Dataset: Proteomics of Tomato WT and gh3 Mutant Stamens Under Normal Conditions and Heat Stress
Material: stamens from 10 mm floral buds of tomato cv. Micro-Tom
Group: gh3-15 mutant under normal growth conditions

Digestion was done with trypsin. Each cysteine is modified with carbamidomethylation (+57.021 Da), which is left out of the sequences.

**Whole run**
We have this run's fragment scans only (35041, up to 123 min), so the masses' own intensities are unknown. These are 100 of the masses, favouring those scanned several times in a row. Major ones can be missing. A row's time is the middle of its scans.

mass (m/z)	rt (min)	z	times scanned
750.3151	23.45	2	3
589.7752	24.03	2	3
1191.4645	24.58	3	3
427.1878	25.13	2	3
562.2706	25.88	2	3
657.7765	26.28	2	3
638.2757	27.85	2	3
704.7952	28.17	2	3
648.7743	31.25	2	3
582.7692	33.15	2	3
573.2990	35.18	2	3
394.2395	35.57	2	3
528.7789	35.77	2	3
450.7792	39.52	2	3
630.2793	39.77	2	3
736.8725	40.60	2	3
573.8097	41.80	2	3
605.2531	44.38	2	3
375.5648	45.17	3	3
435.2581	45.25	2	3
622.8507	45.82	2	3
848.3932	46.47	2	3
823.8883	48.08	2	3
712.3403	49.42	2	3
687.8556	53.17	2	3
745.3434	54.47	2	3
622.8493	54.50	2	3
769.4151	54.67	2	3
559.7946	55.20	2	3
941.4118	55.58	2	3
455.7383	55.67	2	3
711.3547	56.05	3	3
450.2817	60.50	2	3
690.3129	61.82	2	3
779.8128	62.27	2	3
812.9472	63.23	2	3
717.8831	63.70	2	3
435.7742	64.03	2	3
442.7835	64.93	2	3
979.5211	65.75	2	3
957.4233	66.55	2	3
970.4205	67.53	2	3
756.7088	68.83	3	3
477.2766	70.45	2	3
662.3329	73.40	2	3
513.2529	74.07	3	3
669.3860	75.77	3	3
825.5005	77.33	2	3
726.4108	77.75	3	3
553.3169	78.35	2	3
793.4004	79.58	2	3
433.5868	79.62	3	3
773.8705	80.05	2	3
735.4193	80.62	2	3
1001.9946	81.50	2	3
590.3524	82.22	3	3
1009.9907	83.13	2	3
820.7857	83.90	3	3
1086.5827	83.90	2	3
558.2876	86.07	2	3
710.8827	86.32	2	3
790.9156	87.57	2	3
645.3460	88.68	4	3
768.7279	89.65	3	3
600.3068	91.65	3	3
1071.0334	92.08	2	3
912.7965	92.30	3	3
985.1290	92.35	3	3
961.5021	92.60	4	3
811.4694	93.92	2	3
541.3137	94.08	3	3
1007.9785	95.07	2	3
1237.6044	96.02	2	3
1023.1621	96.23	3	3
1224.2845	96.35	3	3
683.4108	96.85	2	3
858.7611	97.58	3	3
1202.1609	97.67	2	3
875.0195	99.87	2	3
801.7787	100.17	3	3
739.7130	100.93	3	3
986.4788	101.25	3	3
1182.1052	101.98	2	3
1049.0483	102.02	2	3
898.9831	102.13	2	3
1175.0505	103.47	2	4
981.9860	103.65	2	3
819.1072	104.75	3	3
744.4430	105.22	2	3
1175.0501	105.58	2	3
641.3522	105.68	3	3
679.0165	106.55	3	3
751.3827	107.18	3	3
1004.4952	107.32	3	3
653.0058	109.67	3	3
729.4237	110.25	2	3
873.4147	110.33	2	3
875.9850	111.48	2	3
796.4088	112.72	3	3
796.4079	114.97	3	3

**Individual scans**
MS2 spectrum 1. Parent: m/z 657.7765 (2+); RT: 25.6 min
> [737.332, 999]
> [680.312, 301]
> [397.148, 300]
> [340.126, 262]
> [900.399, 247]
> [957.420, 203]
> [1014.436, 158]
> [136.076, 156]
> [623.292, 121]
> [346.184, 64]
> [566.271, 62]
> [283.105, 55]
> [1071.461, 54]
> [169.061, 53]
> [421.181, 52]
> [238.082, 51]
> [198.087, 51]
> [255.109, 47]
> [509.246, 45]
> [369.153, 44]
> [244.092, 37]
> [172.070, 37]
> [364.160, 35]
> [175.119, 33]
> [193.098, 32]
Peak assignments: 175.12 = y1, 346.18 = y4, 509.25 = y5, 566.27 = y6, 623.29 = y7, 680.31 = y8, 737.33 = y9, 900.40 = y10, 957.42 = y11, 1014.44 = y12, 1071.46 = y13, 244.09 = b3, 169.06 = b2-H2O, 283.11 = b4-H2O, 340.13 = b5-H2O, 397.15 = b6-H2O, 172.07 = GGG internal, 136.08 = Y immonium
Top hit: EGGGGGYGGGGYGGGR
Posterior probability: 0.99
Source protein: Glycine-rich RNA-binding protein (RBP1, K4B3H9)

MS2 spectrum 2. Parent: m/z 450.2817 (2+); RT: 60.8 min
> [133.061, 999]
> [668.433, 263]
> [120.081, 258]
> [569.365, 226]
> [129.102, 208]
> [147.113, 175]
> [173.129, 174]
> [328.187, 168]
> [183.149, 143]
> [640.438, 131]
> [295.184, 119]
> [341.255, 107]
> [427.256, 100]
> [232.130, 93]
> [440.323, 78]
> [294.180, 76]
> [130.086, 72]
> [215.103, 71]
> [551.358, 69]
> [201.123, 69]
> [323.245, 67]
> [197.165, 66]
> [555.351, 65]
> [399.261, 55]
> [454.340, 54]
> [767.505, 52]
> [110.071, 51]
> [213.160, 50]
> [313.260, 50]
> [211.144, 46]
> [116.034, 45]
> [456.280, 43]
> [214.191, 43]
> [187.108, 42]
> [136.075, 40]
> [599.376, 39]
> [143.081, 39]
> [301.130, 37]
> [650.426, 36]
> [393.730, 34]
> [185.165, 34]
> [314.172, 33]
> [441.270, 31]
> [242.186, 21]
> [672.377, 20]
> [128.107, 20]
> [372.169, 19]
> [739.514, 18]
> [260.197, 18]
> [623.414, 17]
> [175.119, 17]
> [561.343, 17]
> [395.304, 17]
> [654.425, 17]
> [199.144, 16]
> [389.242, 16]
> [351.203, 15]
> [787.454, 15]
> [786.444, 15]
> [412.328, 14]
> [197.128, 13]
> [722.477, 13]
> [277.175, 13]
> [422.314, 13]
Peak assignments: 133.06 = y1, 232.13 = y2, 242.19 = b2, 341.26 = b3, 454.34 = b4, 569.37 = b5, 668.43 = b6, 767.51 = b7, 116.03 = y1-NH3, 215.10 = y2-NH3, 314.17 = y3-NH3, 323.25 = b3-H2O, 551.36 = b5-H2O, 650.43 = b6-H2O, 214.19 = a2, 313.26 = a3, 640.44 = a6, 185.17 = LV-CO internal, 199.14 = VV internal, 213.16 = LV internal, 328.19 = VLD internal, 427.26 = VLDV internal, 441.27 = LVLD internal
Top hit: KLVLDVVN
Posterior probability: 0.99
Source protein: Cytochrome c domain-containing protein (LOC101263000, A0A3Q7J9P7)

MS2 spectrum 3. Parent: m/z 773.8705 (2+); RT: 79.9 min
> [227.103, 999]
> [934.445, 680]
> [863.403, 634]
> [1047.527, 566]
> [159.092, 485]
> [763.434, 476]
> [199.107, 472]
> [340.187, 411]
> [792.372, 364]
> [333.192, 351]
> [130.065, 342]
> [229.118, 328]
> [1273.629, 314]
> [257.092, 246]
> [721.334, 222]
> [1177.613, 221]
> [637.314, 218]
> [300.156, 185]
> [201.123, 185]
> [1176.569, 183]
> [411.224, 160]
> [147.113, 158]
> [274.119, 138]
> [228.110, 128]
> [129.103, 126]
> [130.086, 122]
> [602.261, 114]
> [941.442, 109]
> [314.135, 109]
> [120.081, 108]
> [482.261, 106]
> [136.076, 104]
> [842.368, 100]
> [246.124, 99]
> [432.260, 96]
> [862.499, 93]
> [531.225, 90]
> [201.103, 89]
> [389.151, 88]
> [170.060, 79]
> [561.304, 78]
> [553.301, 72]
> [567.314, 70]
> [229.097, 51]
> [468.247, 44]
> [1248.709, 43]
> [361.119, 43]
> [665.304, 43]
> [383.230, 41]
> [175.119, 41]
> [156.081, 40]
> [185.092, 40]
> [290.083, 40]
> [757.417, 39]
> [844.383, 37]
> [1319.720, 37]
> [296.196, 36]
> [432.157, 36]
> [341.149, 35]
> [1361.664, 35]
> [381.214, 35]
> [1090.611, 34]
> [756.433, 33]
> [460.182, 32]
Peak assignments: 147.11 = y1, 333.19 = y2, 432.26 = y3, 561.30 = y4, 721.33 = y5, 792.37 = y6, 863.40 = y7, 934.45 = y8, 1047.53 = y9, 1176.57 = y10, 1273.63 = y11, 637.31 = y11 2+, 274.12 = b2, 129.10 = y1-H2O, 130.09 = y1-NH3, 246.12 = a2, 185.09 = SP internal, 199.11 = PE-CO internal, 227.10 = PE internal, 290.08 = CE internal, 314.14 = SPE internal, 340.19 = PEL internal, 361.12 = ACE internal, 389.15 = CEV internal, 411.22 = PELA internal, 432.16 = AACE internal, 460.18 = ACEV internal, 482.26 = PELAA internal, 553.30 = PELAAA internal, 159.09 = W immonium
Top hit: WSPELAAACEVWK
Posterior probability: 0.99
Source protein: Ribulose bisphosphate carboxylase large chain (rbcL, P27065)
Probably co-isolated: VEAASDLVPVVSSFK, charge 2, m/z 774.42; its peaks: 229.12 = b2, 300.16 = b3, 381.21 = y3, 468.25 = y4, 567.31 = y5, 763.43 = y7, 862.50 = y8, 1090.61 = y10, 1319.72 = y13

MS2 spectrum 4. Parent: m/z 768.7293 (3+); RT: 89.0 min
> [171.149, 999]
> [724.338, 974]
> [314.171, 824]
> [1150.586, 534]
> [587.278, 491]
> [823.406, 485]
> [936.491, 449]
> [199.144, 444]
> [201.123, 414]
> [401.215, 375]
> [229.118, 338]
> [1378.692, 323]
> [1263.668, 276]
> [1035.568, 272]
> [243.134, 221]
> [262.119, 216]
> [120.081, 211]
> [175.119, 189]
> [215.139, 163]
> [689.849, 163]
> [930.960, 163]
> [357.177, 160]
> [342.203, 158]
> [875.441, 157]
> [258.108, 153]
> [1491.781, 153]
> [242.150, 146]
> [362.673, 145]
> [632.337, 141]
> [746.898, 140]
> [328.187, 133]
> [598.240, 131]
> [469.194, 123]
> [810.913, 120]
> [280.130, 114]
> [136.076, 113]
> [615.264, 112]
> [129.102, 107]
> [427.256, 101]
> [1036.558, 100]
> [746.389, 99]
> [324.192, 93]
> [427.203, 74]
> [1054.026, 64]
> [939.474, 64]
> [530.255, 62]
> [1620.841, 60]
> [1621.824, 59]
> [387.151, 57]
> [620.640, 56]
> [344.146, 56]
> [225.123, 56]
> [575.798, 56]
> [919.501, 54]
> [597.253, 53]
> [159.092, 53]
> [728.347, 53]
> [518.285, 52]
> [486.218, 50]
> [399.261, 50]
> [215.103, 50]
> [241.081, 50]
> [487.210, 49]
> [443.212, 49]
Peak assignments: 175.12 = y1, 401.22 = y3, 530.26 = y4, 587.28 = y5, 724.34 = y6, 362.67 = y6 2+, 823.41 = y7, 936.49 = y8, 1035.57 = y9, 518.29 = y9 2+, 1150.59 = y10, 575.80 = y10 2+, 1263.67 = y11, 632.34 = y11 2+, 1378.69 = y12, 689.85 = y12 2+, 1491.78 = y13, 746.39 = y13 2+, 1620.84 = y14, 810.91 = y14 2+, 875.44 = y15 2+, 939.47 = y16 2+, 199.14 = b2, 314.17 = b3, 427.26 = b4, 930.96 = y16-NH3 2+, 171.15 = a2, 399.26 = a4, 201.12 = DL-CO internal, 215.10 = VD internal, 215.14 = EL-CO internal, 225.12 = EL-H2O internal, 229.12 = DL internal, 242.15 = LQ internal, 243.13 = EL internal, 258.11 = QE internal, 328.19 = VDL internal, 342.20 = LDI internal, 344.15 = DID internal, 357.18 = DLQ internal, 387.15 = QEE internal, 443.21 = DIDV internal, 486.22 = DLQE internal
Top hit: VVDLQEELDIDVLVHGEPER
Posterior probability: 0.99
Source protein: 5-methyltetrahydropteroyltriglutamate--homocysteine S-methyltransferase (ER69, A0A3Q7ILD3)

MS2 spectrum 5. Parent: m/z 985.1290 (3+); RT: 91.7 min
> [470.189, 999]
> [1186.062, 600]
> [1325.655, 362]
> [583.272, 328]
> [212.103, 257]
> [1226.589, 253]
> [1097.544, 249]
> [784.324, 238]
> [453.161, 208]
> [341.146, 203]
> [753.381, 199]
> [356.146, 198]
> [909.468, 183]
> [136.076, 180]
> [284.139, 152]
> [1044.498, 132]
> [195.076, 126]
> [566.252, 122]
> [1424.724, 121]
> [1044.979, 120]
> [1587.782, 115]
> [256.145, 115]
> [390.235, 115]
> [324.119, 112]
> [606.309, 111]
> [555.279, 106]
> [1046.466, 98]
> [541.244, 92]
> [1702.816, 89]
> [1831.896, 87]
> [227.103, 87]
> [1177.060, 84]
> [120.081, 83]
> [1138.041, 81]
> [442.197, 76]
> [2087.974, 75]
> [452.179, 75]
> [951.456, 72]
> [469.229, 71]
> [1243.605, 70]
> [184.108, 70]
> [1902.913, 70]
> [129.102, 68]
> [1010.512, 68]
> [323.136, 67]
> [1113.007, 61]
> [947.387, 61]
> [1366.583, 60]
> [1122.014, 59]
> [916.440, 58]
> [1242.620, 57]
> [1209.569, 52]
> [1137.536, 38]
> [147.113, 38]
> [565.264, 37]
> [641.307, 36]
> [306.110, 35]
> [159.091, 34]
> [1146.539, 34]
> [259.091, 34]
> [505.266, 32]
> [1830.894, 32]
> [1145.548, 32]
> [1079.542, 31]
Peak assignments: 147.11 = y1, 390.24 = y3, 505.27 = y4, 606.31 = y5, 753.38 = y6, 909.47 = y8, 1010.51 = y9, 1097.54 = y10, 1226.59 = y11, 1325.66 = y12, 1424.72 = y13, 1587.78 = y14, 1702.82 = y15, 1830.89 = y17, 951.46 = y18 2+, 2087.97 = y20, 1044.50 = y20 2+, 1137.54 = y21 2+, 1186.06 = y22 2+, 212.10 = b2, 341.15 = b3, 470.19 = b4, 583.27 = b5, 1366.58 = b13, 129.10 = y1-H2O, 1079.54 = y10-H2O, 1209.57 = y11-NH3, 1177.06 = y22-H2O 2+, 195.08 = b2-NH3, 323.14 = b3-H2O, 324.12 = b3-NH3, 452.18 = b4-H2O, 453.16 = b4-NH3, 565.26 = b5-H2O, 566.25 = b5-NH3, 184.11 = a2, 555.28 = a5, 227.10 = PE internal, 256.15 = PW-CO internal, 259.09 = EE internal, 284.14 = PW internal, 356.15 = PEE internal, 469.23 = PEEI internal, 541.24 = PWGEA internal, 120.08 = F immonium, 136.08 = Y immonium, 159.09 = W immonium, 1138.04 = y21 2+ M+1
Top hit: NPEEIPWGEAGADYVVESTGVFTDKDK
Posterior probability: 0.99
Source protein: Glyceraldehyde-3-phosphate dehydrogenase (LOC101249641, A0A3Q7G9D1)

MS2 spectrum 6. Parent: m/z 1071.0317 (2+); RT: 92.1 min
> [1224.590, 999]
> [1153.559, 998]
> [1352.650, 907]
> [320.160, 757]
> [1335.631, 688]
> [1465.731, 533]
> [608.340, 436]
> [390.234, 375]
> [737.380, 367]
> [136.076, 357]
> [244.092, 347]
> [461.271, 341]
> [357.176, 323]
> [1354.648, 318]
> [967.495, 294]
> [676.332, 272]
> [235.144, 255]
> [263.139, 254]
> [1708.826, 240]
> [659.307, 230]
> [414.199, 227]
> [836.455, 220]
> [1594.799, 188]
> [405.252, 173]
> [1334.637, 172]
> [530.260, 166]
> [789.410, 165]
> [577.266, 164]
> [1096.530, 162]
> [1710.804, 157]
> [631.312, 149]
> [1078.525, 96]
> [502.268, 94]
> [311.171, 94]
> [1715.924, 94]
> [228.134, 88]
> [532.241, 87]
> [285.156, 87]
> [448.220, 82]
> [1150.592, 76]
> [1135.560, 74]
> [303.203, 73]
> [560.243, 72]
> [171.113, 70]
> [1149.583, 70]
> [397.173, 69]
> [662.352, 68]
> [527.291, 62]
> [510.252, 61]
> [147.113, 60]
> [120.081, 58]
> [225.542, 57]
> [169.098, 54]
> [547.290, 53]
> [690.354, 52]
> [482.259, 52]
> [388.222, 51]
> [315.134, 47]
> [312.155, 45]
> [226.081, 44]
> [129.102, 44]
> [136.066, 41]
Peak assignments: 147.11 = y1, 303.20 = y3, 390.23 = y4, 461.27 = y5, 608.34 = y6, 737.38 = y7, 836.46 = y8, 967.50 = y9, 1096.53 = y10, 1153.56 = y11, 1224.59 = y12, 1352.65 = y13, 1465.73 = y14, 1594.80 = y15, 1708.83 = y16, 263.14 = b2, 320.16 = b3, 547.29 = b5, 676.33 = b6, 789.41 = b7, 129.10 = y1-H2O, 1078.53 = y10-H2O, 1135.56 = y11-H2O, 1334.64 = y13-H2O, 1335.63 = y13-NH3, 530.26 = b5-NH3, 659.31 = b6-NH3, 235.14 = a2, 171.11 = GL internal, 226.08 = NE-H2O internal, 228.13 = LN internal, 244.09 = NE internal, 285.16 = GLN internal, 357.18 = LNE internal, 414.20 = GLNE internal, 448.22 = YGLN internal, 120.08 = F immonium, 136.08 = Y immonium
Top hit: VYGLNEIQAGEMVEFASGVK
Posterior probability: 0.99
Source protein: ATP synthase subunit alpha (atp1, A0A290WKX1)

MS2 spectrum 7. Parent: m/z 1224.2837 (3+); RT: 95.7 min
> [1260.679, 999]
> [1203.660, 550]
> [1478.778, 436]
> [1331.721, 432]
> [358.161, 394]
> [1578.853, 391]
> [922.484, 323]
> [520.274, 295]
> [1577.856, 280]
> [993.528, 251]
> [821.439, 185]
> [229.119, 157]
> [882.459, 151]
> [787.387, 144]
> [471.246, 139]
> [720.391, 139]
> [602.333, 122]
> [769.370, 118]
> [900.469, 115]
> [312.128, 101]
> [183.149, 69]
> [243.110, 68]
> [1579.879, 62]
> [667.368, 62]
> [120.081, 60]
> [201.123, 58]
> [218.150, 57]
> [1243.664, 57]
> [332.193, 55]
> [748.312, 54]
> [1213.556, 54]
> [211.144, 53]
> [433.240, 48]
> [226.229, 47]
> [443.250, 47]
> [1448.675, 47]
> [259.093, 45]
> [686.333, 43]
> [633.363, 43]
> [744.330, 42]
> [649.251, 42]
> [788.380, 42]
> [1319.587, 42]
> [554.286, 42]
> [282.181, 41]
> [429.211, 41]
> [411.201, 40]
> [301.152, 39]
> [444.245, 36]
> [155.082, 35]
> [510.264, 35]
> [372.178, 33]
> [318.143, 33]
Peak assignments: 218.15 = y2, 332.19 = y3, 433.24 = y4, 520.27 = y5, 633.36 = y6, 720.39 = y7, 821.44 = y8, 922.48 = y9, 993.53 = y10, 1203.66 = y12, 602.33 = y12 2+, 1260.68 = y13, 1331.72 = y14, 1478.78 = y15, 1577.86 = y16, 229.12 = b2, 358.16 = b3, 471.25 = b4, 686.33 = b6, 787.39 = b7, 900.47 = b8, 1243.66 = y13-NH3, 769.37 = b7-H2O, 882.46 = b8-H2O, 1213.56 = b11-H2O, 201.12 = a2, 443.25 = a4, 155.08 = GP internal, 183.15 = PL-CO internal, 211.14 = PL internal, 243.11 = QN internal, 259.09 = EE internal, 282.18 = PLA internal, 301.15 = NSV internal, 372.18 = EEI internal, 429.21 = VQNS internal, 120.08 = F immonium, 1578.85 = y16 M+1
Top hit: VEEISQTIDSESFTVQNSVVFAGPLATTSISTNAK
Posterior probability: 0.99
Source protein: Plastid lipid associated protein CHRC (ChrC, Q0ZPA3)

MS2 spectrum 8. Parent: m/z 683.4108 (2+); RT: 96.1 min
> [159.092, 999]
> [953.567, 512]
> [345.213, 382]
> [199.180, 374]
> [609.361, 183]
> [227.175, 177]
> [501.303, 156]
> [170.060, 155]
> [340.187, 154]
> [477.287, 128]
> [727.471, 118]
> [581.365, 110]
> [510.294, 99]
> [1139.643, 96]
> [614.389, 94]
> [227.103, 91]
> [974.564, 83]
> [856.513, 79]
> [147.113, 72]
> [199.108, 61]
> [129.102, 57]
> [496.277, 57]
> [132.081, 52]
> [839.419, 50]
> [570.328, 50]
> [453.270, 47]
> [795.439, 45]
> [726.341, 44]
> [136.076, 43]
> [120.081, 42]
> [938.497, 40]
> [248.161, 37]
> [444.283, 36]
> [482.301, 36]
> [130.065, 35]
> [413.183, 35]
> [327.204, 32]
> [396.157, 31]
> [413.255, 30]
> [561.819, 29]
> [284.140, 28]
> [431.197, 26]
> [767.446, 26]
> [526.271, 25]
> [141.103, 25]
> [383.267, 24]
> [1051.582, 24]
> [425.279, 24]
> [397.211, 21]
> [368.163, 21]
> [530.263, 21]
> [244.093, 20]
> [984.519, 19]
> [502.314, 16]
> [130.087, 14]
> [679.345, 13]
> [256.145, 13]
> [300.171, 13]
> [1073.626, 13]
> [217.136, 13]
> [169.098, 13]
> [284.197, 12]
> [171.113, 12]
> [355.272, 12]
Peak assignments: 147.11 = y1, 248.16 = y2, 345.21 = y3, 444.28 = y4, 501.30 = y5, 614.39 = y6, 727.47 = y7, 856.51 = y8, 953.57 = y9, 477.29 = y9 2+, 1139.64 = y10, 570.33 = y10 2+, 227.18 = b2, 413.26 = b3, 129.10 = y1-H2O, 130.09 = y1-NH3, 327.20 = y3-H2O, 199.18 = a2, 171.11 = IG internal, 199.11 = PT internal, 227.10 = PE internal, 256.15 = WP-CO internal, 284.14 = WP internal, 284.20 = LIG internal, 300.17 = IW internal, 340.19 = PEL internal, 383.27 = LIGV internal, 413.18 = WPE internal, 453.27 = PELI internal, 510.29 = PELIG internal, 609.36 = PELIGV internal, 159.09 = W immonium
Top hit: LIWPELIGVPTK
Posterior probability: 0.99
Source protein: Uncharacterized protein (A0A3Q7I748)
Probably co-isolated: KPAEDGQLVILAAGDKDLYDQVVPAFDVLGKK, charge 5, m/z 683.37; its peaks: 726.34 = b7, 938.50 = b9, 974.56 = y9, 1051.58 = b10

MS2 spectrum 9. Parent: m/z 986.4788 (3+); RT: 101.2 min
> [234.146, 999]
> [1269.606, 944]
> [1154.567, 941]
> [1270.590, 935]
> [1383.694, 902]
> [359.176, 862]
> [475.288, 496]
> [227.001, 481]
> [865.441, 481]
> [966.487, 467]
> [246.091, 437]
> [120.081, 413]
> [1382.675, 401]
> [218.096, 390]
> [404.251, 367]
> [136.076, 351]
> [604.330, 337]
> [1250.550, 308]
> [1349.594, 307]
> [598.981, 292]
Peak assignments: 234.15 = y2, 404.25 = y4, 475.29 = y5, 604.33 = y6, 865.44 = y9, 966.49 = y10, 1154.57 = y12, 1269.61 = y13, 1382.68 = y14, 246.09 = b2, 359.18 = b3, 1349.59 = b13, 218.10 = a2, 120.08 = F immonium
Top hit: NMITGTSQADCAVLIIDSTTGGFEAGISK
Posterior probability: 0.90
Source protein: Elongation factor 1-alpha (P17786)

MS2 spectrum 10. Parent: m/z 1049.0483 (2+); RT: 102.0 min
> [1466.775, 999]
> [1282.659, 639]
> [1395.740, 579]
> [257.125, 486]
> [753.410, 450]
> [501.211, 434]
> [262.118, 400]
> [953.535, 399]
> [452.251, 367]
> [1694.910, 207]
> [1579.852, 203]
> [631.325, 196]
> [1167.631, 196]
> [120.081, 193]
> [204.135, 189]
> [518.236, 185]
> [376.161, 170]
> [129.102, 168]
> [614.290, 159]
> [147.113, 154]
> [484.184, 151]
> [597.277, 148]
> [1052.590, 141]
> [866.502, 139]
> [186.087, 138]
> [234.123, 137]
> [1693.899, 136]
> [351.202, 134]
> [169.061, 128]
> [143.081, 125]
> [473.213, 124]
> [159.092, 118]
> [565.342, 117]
Peak assignments: 147.11 = y1, 204.14 = y2, 351.20 = y3, 452.25 = y4, 565.34 = y5, 753.41 = y7, 866.50 = y8, 953.54 = y9, 1052.59 = y10, 1167.63 = y11, 1282.66 = y12, 1395.74 = y13, 1466.78 = y14, 1579.85 = y15, 1693.90 = y16, 143.08 = b2, 257.13 = b3, 518.24 = b5, 631.33 = b6, 129.10 = y1-H2O, 501.21 = b5-NH3, 614.29 = b6-NH3, 186.09 = AN internal, 234.12 = NF-CO internal, 262.12 = NF internal, 376.16 = NFN internal, 120.08 = F immonium, 1694.91 = y16 M+1
Top hit: AANFNIALDDVSITSLTFGK
Posterior probability: 0.99
Source protein: Band 7 domain-containing protein (A0A3Q7IB34)

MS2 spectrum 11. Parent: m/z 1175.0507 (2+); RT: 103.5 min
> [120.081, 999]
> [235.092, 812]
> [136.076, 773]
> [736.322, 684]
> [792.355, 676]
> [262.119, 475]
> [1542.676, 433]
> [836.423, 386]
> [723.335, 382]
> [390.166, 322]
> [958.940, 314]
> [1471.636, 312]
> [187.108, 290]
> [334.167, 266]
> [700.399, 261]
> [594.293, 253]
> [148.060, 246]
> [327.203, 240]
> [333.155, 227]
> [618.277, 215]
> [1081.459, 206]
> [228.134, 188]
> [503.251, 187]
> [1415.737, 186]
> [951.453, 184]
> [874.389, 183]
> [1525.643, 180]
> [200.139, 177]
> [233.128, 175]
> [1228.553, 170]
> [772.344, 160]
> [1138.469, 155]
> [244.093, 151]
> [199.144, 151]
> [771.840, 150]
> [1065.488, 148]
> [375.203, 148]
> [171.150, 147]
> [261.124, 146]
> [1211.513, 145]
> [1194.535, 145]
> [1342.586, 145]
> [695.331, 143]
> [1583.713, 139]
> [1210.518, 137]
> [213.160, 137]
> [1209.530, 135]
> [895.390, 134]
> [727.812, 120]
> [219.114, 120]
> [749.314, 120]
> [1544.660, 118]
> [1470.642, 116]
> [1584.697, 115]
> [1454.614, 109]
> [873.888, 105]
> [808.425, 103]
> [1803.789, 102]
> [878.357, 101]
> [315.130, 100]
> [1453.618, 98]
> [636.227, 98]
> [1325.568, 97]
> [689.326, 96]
Peak assignments: 148.06 = y1, 235.09 = y2, 594.29 = b5, 723.34 = b6, 836.42 = b7, 951.45 = b8, 1065.49 = b9, 1228.55 = b10, 1342.59 = b11, 1471.64 = b12, 1542.68 = b13, 1803.79 = b15, 1325.57 = b11-NH3, 1453.62 = b12-H2O, 1454.61 = b12-NH3, 1525.64 = b13-NH3, 808.43 = a7, 171.15 = VV-CO internal, 187.11 = VS internal, 199.14 = VV internal, 200.14 = NL-CO internal, 213.16 = LV internal, 219.11 = AF internal, 228.13 = NL internal, 233.13 = YP-CO internal, 244.09 = NE internal, 261.12 = YP internal, 262.12 = FN internal, 315.13 = NEA internal, 327.20 = NLV internal, 333.16 = AFN internal, 375.20 = FNL internal, 390.17 = PYE internal, 503.25 = PYEL internal, 618.28 = PYELD internal, 120.08 = F immonium, 136.08 = Y immonium
Top hit: LGYPYELDNYNEAFNLVVSE
Posterior probability: 0.99
Source protein: Threonine dehydratase 2 biosynthetic, chloroplastic (TD2, P25306)

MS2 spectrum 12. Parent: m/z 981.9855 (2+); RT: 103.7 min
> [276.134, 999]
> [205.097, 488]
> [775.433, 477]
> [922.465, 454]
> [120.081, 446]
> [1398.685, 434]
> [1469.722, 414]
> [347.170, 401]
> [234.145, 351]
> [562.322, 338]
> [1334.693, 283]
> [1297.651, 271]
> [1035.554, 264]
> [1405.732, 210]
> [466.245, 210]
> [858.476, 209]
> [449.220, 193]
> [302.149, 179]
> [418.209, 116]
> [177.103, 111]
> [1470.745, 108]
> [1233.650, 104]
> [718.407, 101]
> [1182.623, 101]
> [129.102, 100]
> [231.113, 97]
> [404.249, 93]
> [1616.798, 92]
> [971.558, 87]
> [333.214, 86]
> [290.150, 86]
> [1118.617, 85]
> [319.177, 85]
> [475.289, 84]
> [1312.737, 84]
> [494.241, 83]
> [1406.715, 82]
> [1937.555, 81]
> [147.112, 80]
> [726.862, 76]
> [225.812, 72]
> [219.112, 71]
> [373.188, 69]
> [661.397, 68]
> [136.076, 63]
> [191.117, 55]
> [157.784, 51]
Peak assignments: 147.11 = y1, 234.15 = y2, 333.21 = y3, 404.25 = y4, 475.29 = y5, 562.32 = y6, 661.40 = y7, 718.41 = y8, 775.43 = y9, 922.47 = y10, 1035.55 = y11, 1182.62 = y12, 1297.65 = y13, 1398.69 = y14, 1469.72 = y15, 1616.80 = y16, 205.10 = b2, 276.13 = b3, 347.17 = b4, 494.24 = b5, 129.10 = y1-H2O, 971.56 = y11-CH4SO, 1118.62 = y12-CH4SO, 1233.65 = y13-CH4SO, 1334.69 = y14-CH4SO, 1405.73 = y15-CH4SO, 726.86 = y15-NH3 2+, 177.10 = a2, 319.18 = a4, 466.25 = a5, 191.12 = FA-CO internal, 219.11 = FA internal, 290.15 = FAA internal, 120.08 = F immonium
Top hit: GFAAFATDFLM[+15.9949]GGVSAAVSK
Posterior probability: 0.99
Source protein: ADP/ATP translocase (LOC544050, A0A3Q7JN23)

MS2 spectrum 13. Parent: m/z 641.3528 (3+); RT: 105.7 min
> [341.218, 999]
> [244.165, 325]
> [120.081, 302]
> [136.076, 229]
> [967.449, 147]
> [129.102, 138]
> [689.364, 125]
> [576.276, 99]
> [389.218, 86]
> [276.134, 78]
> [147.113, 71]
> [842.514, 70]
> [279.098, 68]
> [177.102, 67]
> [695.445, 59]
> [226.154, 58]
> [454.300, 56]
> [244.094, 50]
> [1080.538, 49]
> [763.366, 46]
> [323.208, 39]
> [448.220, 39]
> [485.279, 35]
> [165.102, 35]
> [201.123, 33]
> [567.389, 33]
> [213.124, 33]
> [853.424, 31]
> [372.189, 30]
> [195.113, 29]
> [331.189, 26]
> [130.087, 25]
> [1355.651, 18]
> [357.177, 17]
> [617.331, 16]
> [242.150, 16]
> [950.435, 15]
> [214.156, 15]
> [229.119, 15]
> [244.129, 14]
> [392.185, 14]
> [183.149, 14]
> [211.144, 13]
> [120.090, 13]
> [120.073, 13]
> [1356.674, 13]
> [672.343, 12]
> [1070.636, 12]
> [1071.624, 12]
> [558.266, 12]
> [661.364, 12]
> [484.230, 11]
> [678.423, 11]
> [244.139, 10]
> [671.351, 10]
Peak assignments: 147.11 = y1, 244.17 = y2, 341.22 = y3, 454.30 = y4, 567.39 = y5, 695.45 = y6, 842.51 = y7, 448.22 = b4, 576.28 = b5, 689.36 = b6, 967.45 = b8, 484.23 = b8 2+, 1080.54 = b9, 1355.65 = b11, 129.10 = y1-H2O, 130.09 = y1-NH3, 226.15 = y2-H2O, 323.21 = y3-H2O, 678.42 = y6-NH3, 558.27 = b5-H2O, 671.35 = b6-H2O, 950.44 = b8-NH3, 177.10 = a2, 661.36 = a6, 183.15 = LP-CO internal, 195.11 = PP internal, 201.12 = DI-CO internal, 211.14 = LP internal, 214.16 = QI-CO internal, 229.12 = DI internal, 242.15 = QI internal, 244.09 = DQ internal, 244.13 = KD internal, 276.13 = FQ internal, 279.10 = YD internal, 357.18 = DQI internal, 372.19 = KDQ internal, 389.22 = IFQ internal, 392.19 = IYD internal, 120.08 = F immonium, 136.08 = Y immonium
Top hit: GFKDQIYDIFQLLPPK
Posterior probability: 0.99
Source protein: a variant or close relative of RNA helicase (LOC101244494, A0A3Q7GY20)

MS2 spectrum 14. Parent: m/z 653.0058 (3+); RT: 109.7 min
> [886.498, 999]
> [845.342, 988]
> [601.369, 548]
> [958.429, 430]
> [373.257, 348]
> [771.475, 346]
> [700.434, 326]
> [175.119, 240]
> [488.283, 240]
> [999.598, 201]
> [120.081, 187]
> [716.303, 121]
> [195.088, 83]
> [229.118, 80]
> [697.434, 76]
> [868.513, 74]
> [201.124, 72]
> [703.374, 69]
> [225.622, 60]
Peak assignments: 175.12 = y1, 373.26 = y3, 488.28 = y4, 601.37 = y5, 700.43 = y6, 771.48 = y7, 886.50 = y8, 999.60 = y9, 195.09 = b2, 716.30 = b7, 845.34 = b8, 958.43 = b9, 201.12 = ID-CO internal, 229.12 = ID internal
Top hit: GHYTEGAELIDAVLDVVR
Posterior probability: 0.99
Source protein: Tubulin beta chain (TUB, Q38MV0)

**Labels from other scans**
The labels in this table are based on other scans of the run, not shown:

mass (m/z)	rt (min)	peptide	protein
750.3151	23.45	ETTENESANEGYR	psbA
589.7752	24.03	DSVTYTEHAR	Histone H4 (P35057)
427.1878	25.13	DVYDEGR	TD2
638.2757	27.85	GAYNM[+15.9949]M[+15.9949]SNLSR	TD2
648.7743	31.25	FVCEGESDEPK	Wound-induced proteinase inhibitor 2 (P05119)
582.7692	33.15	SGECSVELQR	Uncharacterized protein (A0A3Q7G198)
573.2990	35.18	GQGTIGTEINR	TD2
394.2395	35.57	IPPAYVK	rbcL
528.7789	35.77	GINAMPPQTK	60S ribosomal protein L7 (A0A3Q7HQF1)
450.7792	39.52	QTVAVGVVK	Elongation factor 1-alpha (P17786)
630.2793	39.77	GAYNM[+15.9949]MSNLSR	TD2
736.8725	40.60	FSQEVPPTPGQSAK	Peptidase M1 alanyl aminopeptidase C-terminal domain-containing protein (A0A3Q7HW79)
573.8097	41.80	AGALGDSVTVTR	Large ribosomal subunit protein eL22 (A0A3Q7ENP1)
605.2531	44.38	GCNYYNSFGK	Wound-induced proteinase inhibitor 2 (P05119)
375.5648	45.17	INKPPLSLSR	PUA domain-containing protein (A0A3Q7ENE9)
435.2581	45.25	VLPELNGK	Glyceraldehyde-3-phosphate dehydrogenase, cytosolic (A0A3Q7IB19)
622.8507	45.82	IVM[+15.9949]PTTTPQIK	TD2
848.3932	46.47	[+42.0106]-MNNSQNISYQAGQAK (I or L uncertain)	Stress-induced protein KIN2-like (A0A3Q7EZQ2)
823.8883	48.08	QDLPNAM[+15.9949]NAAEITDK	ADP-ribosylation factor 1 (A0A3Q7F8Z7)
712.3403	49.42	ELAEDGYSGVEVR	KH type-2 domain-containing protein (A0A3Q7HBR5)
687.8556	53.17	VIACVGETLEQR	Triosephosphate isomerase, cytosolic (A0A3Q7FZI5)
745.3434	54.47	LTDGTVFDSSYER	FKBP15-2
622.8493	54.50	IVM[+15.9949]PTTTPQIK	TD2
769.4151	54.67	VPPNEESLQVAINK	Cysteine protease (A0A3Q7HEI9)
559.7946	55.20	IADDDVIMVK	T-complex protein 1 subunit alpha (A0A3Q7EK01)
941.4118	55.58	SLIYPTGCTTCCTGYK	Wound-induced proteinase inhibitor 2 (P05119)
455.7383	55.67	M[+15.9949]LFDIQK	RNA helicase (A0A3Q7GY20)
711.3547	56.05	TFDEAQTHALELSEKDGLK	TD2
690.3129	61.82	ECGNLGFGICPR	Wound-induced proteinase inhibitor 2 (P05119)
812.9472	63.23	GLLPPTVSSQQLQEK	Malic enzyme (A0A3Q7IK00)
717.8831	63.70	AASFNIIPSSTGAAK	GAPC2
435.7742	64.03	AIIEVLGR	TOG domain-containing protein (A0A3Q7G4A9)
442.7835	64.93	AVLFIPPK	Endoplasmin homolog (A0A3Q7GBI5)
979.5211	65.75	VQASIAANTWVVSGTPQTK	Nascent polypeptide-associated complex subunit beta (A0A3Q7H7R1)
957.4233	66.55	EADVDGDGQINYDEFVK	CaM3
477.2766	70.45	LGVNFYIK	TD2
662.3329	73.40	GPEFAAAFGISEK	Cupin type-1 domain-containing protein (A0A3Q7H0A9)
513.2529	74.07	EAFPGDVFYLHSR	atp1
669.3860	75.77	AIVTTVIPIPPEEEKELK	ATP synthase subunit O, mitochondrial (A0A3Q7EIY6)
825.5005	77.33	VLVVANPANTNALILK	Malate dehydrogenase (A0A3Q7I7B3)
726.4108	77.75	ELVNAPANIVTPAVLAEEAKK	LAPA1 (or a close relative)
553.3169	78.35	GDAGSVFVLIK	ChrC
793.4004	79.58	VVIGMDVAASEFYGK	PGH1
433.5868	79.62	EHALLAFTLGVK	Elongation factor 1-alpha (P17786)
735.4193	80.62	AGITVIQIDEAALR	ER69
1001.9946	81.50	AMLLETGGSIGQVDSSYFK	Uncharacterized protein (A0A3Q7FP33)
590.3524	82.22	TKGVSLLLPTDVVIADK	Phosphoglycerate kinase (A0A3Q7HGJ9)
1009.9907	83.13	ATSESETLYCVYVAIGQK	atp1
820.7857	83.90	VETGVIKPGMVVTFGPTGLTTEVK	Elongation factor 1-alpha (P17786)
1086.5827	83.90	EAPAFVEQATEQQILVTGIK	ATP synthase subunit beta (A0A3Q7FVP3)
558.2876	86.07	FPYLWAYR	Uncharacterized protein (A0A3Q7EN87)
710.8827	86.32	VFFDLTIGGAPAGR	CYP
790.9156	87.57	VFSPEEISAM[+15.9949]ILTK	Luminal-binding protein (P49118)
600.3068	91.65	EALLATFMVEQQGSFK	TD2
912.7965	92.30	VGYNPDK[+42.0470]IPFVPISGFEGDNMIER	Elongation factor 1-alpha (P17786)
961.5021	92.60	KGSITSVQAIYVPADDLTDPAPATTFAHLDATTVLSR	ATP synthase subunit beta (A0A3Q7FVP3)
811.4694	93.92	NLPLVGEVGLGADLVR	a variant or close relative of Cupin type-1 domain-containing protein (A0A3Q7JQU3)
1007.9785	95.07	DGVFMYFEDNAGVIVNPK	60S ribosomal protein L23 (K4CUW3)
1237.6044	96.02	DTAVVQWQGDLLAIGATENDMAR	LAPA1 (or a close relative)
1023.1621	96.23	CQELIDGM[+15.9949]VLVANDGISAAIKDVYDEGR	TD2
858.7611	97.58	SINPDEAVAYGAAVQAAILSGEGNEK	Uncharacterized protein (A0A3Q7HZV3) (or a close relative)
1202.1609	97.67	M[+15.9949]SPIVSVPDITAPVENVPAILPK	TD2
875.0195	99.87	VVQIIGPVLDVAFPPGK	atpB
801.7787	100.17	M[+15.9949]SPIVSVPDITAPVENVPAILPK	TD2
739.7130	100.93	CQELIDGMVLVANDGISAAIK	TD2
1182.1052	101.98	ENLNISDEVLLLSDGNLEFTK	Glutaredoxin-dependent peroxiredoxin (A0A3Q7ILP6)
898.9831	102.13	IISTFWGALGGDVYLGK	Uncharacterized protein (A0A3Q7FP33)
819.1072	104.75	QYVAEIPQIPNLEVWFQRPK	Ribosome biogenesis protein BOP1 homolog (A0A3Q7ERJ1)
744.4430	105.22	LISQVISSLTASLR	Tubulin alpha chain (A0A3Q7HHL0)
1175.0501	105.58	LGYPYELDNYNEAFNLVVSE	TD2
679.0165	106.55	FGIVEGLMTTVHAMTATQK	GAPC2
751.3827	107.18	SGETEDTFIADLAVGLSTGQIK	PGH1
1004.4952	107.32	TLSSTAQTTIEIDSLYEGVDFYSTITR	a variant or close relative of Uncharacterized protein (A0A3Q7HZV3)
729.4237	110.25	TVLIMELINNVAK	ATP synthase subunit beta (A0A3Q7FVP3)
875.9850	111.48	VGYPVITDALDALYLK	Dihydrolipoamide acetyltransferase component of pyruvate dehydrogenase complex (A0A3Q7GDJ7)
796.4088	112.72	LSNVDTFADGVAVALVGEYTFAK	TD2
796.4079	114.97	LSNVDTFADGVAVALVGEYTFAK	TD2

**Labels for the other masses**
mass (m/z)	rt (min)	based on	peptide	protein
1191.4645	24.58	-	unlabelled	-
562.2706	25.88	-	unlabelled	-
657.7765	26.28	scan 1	EGGGGGYGGGGYGGGR	RBP1
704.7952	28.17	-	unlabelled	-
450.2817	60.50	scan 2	KLVLDVVN	Cytochrome c domain-containing protein (A0A3Q7J9P7)
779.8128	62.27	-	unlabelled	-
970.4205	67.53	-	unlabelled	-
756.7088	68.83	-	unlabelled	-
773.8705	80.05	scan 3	WSPELAAACEVWK	rbcL
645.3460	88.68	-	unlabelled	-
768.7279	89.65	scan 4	VVDLQEELDIDVLVHGEPER	ER69
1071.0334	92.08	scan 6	VYGLNEIQAGEMVEFASGVK	atp1
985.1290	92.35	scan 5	NPEEIPWGEAGADYVVESTGVFTDKDK	Glyceraldehyde-3-phosphate dehydrogenase (A0A3Q7G9D1)
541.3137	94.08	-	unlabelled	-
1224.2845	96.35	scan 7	VEEISQTIDSESFTVQNSVVFAGPLATTSISTNAK	ChrC
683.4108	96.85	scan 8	LIWPELIGVPTK	Uncharacterized protein (A0A3Q7I748)
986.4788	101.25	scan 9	NMITGTSQADCAVLIIDSTTGGFEAGISK	Elongation factor 1-alpha (P17786)
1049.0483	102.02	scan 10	AANFNIALDDVSITSLTFGK	Band 7 domain-containing protein (A0A3Q7IB34)
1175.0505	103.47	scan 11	LGYPYELDNYNEAFNLVVSE	TD2
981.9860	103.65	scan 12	GFAAFATDFLM[+15.9949]GGVSAAVSK	ADP/ATP translocase (A0A3Q7JN23)
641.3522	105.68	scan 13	GFKDQIYDIFQLLPPK	a variant or close relative of RNA helicase (A0A3Q7GY20)
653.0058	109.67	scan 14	GHYTEGAELIDAVLDVVR	TUB
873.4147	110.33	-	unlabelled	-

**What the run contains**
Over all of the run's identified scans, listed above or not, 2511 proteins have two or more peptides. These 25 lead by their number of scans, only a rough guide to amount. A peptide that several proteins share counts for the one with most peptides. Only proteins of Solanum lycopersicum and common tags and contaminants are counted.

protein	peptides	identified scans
Threonine dehydratase 2 biosynthetic, chloroplastic (TD2, P25306)	56	296
5-methyltetrahydropteroyltriglutamate--homocysteine S-methyltransferase (ER69, A0A3Q7ILD3)	65	140
Heat shock cognate protein 80 (HSC80, P36181)	68	117
Uncharacterized protein (LOC101247151, A0A3Q7HZV3)	59	117
ATP synthase subunit beta (A0A3Q7FVP3)	48	111
Leucine aminopeptidase A1, chloroplastic (LAPA1, Q10712)	36	100
Enolase (PGH1, P26300)	41	93
Phosphoenolpyruvate carboxylase (A0A3Q7IBX1)	55	83
Elongation factor 2 (LOC101254320, A0A3Q7HMR2)	50	83
glutamate synthase (NADH) (LOC101254281, A0A3Q7FKX4)	72	82
Phosphoglycerate kinase (A0A3Q7HGJ9)	47	80
Clathrin heavy chain (LOC101250125, A0A3Q7HNN1)	68	75
catechol oxidase (A0A3Q7HQM5)	31	74
Tubulin beta chain (TUB, Q38MV0)	43	73
Cell division cycle protein 48 homolog (LOC101266129, A0A3Q7HWE0)	51	71
Elongation factor 1-alpha (P17786)	23	71
Large ribosomal subunit protein uL4 C-terminal domain-containing protein (A0A3Q7IMU3)	40	69
Actin (actin, A0A3Q7FZ63)	39	68
Serine hydroxymethyltransferase (LOC101256090, A0A3Q7GNF6)	44	65
Aconitate hydratase (LOC101254008, A0A3Q7HBK4)	44	64
Luminal-binding protein (P49118)	43	64
V-type proton ATPase catalytic subunit A (Q84XW6)	43	64
S-adenosylmethionine synthase 2 (SAM2, P43281)	33	64
RNA helicase (LOC101244494, A0A3Q7GY20)	38	62
Adenosylhomocysteinase (LOC101259420, A0A3Q7JD93)	34	62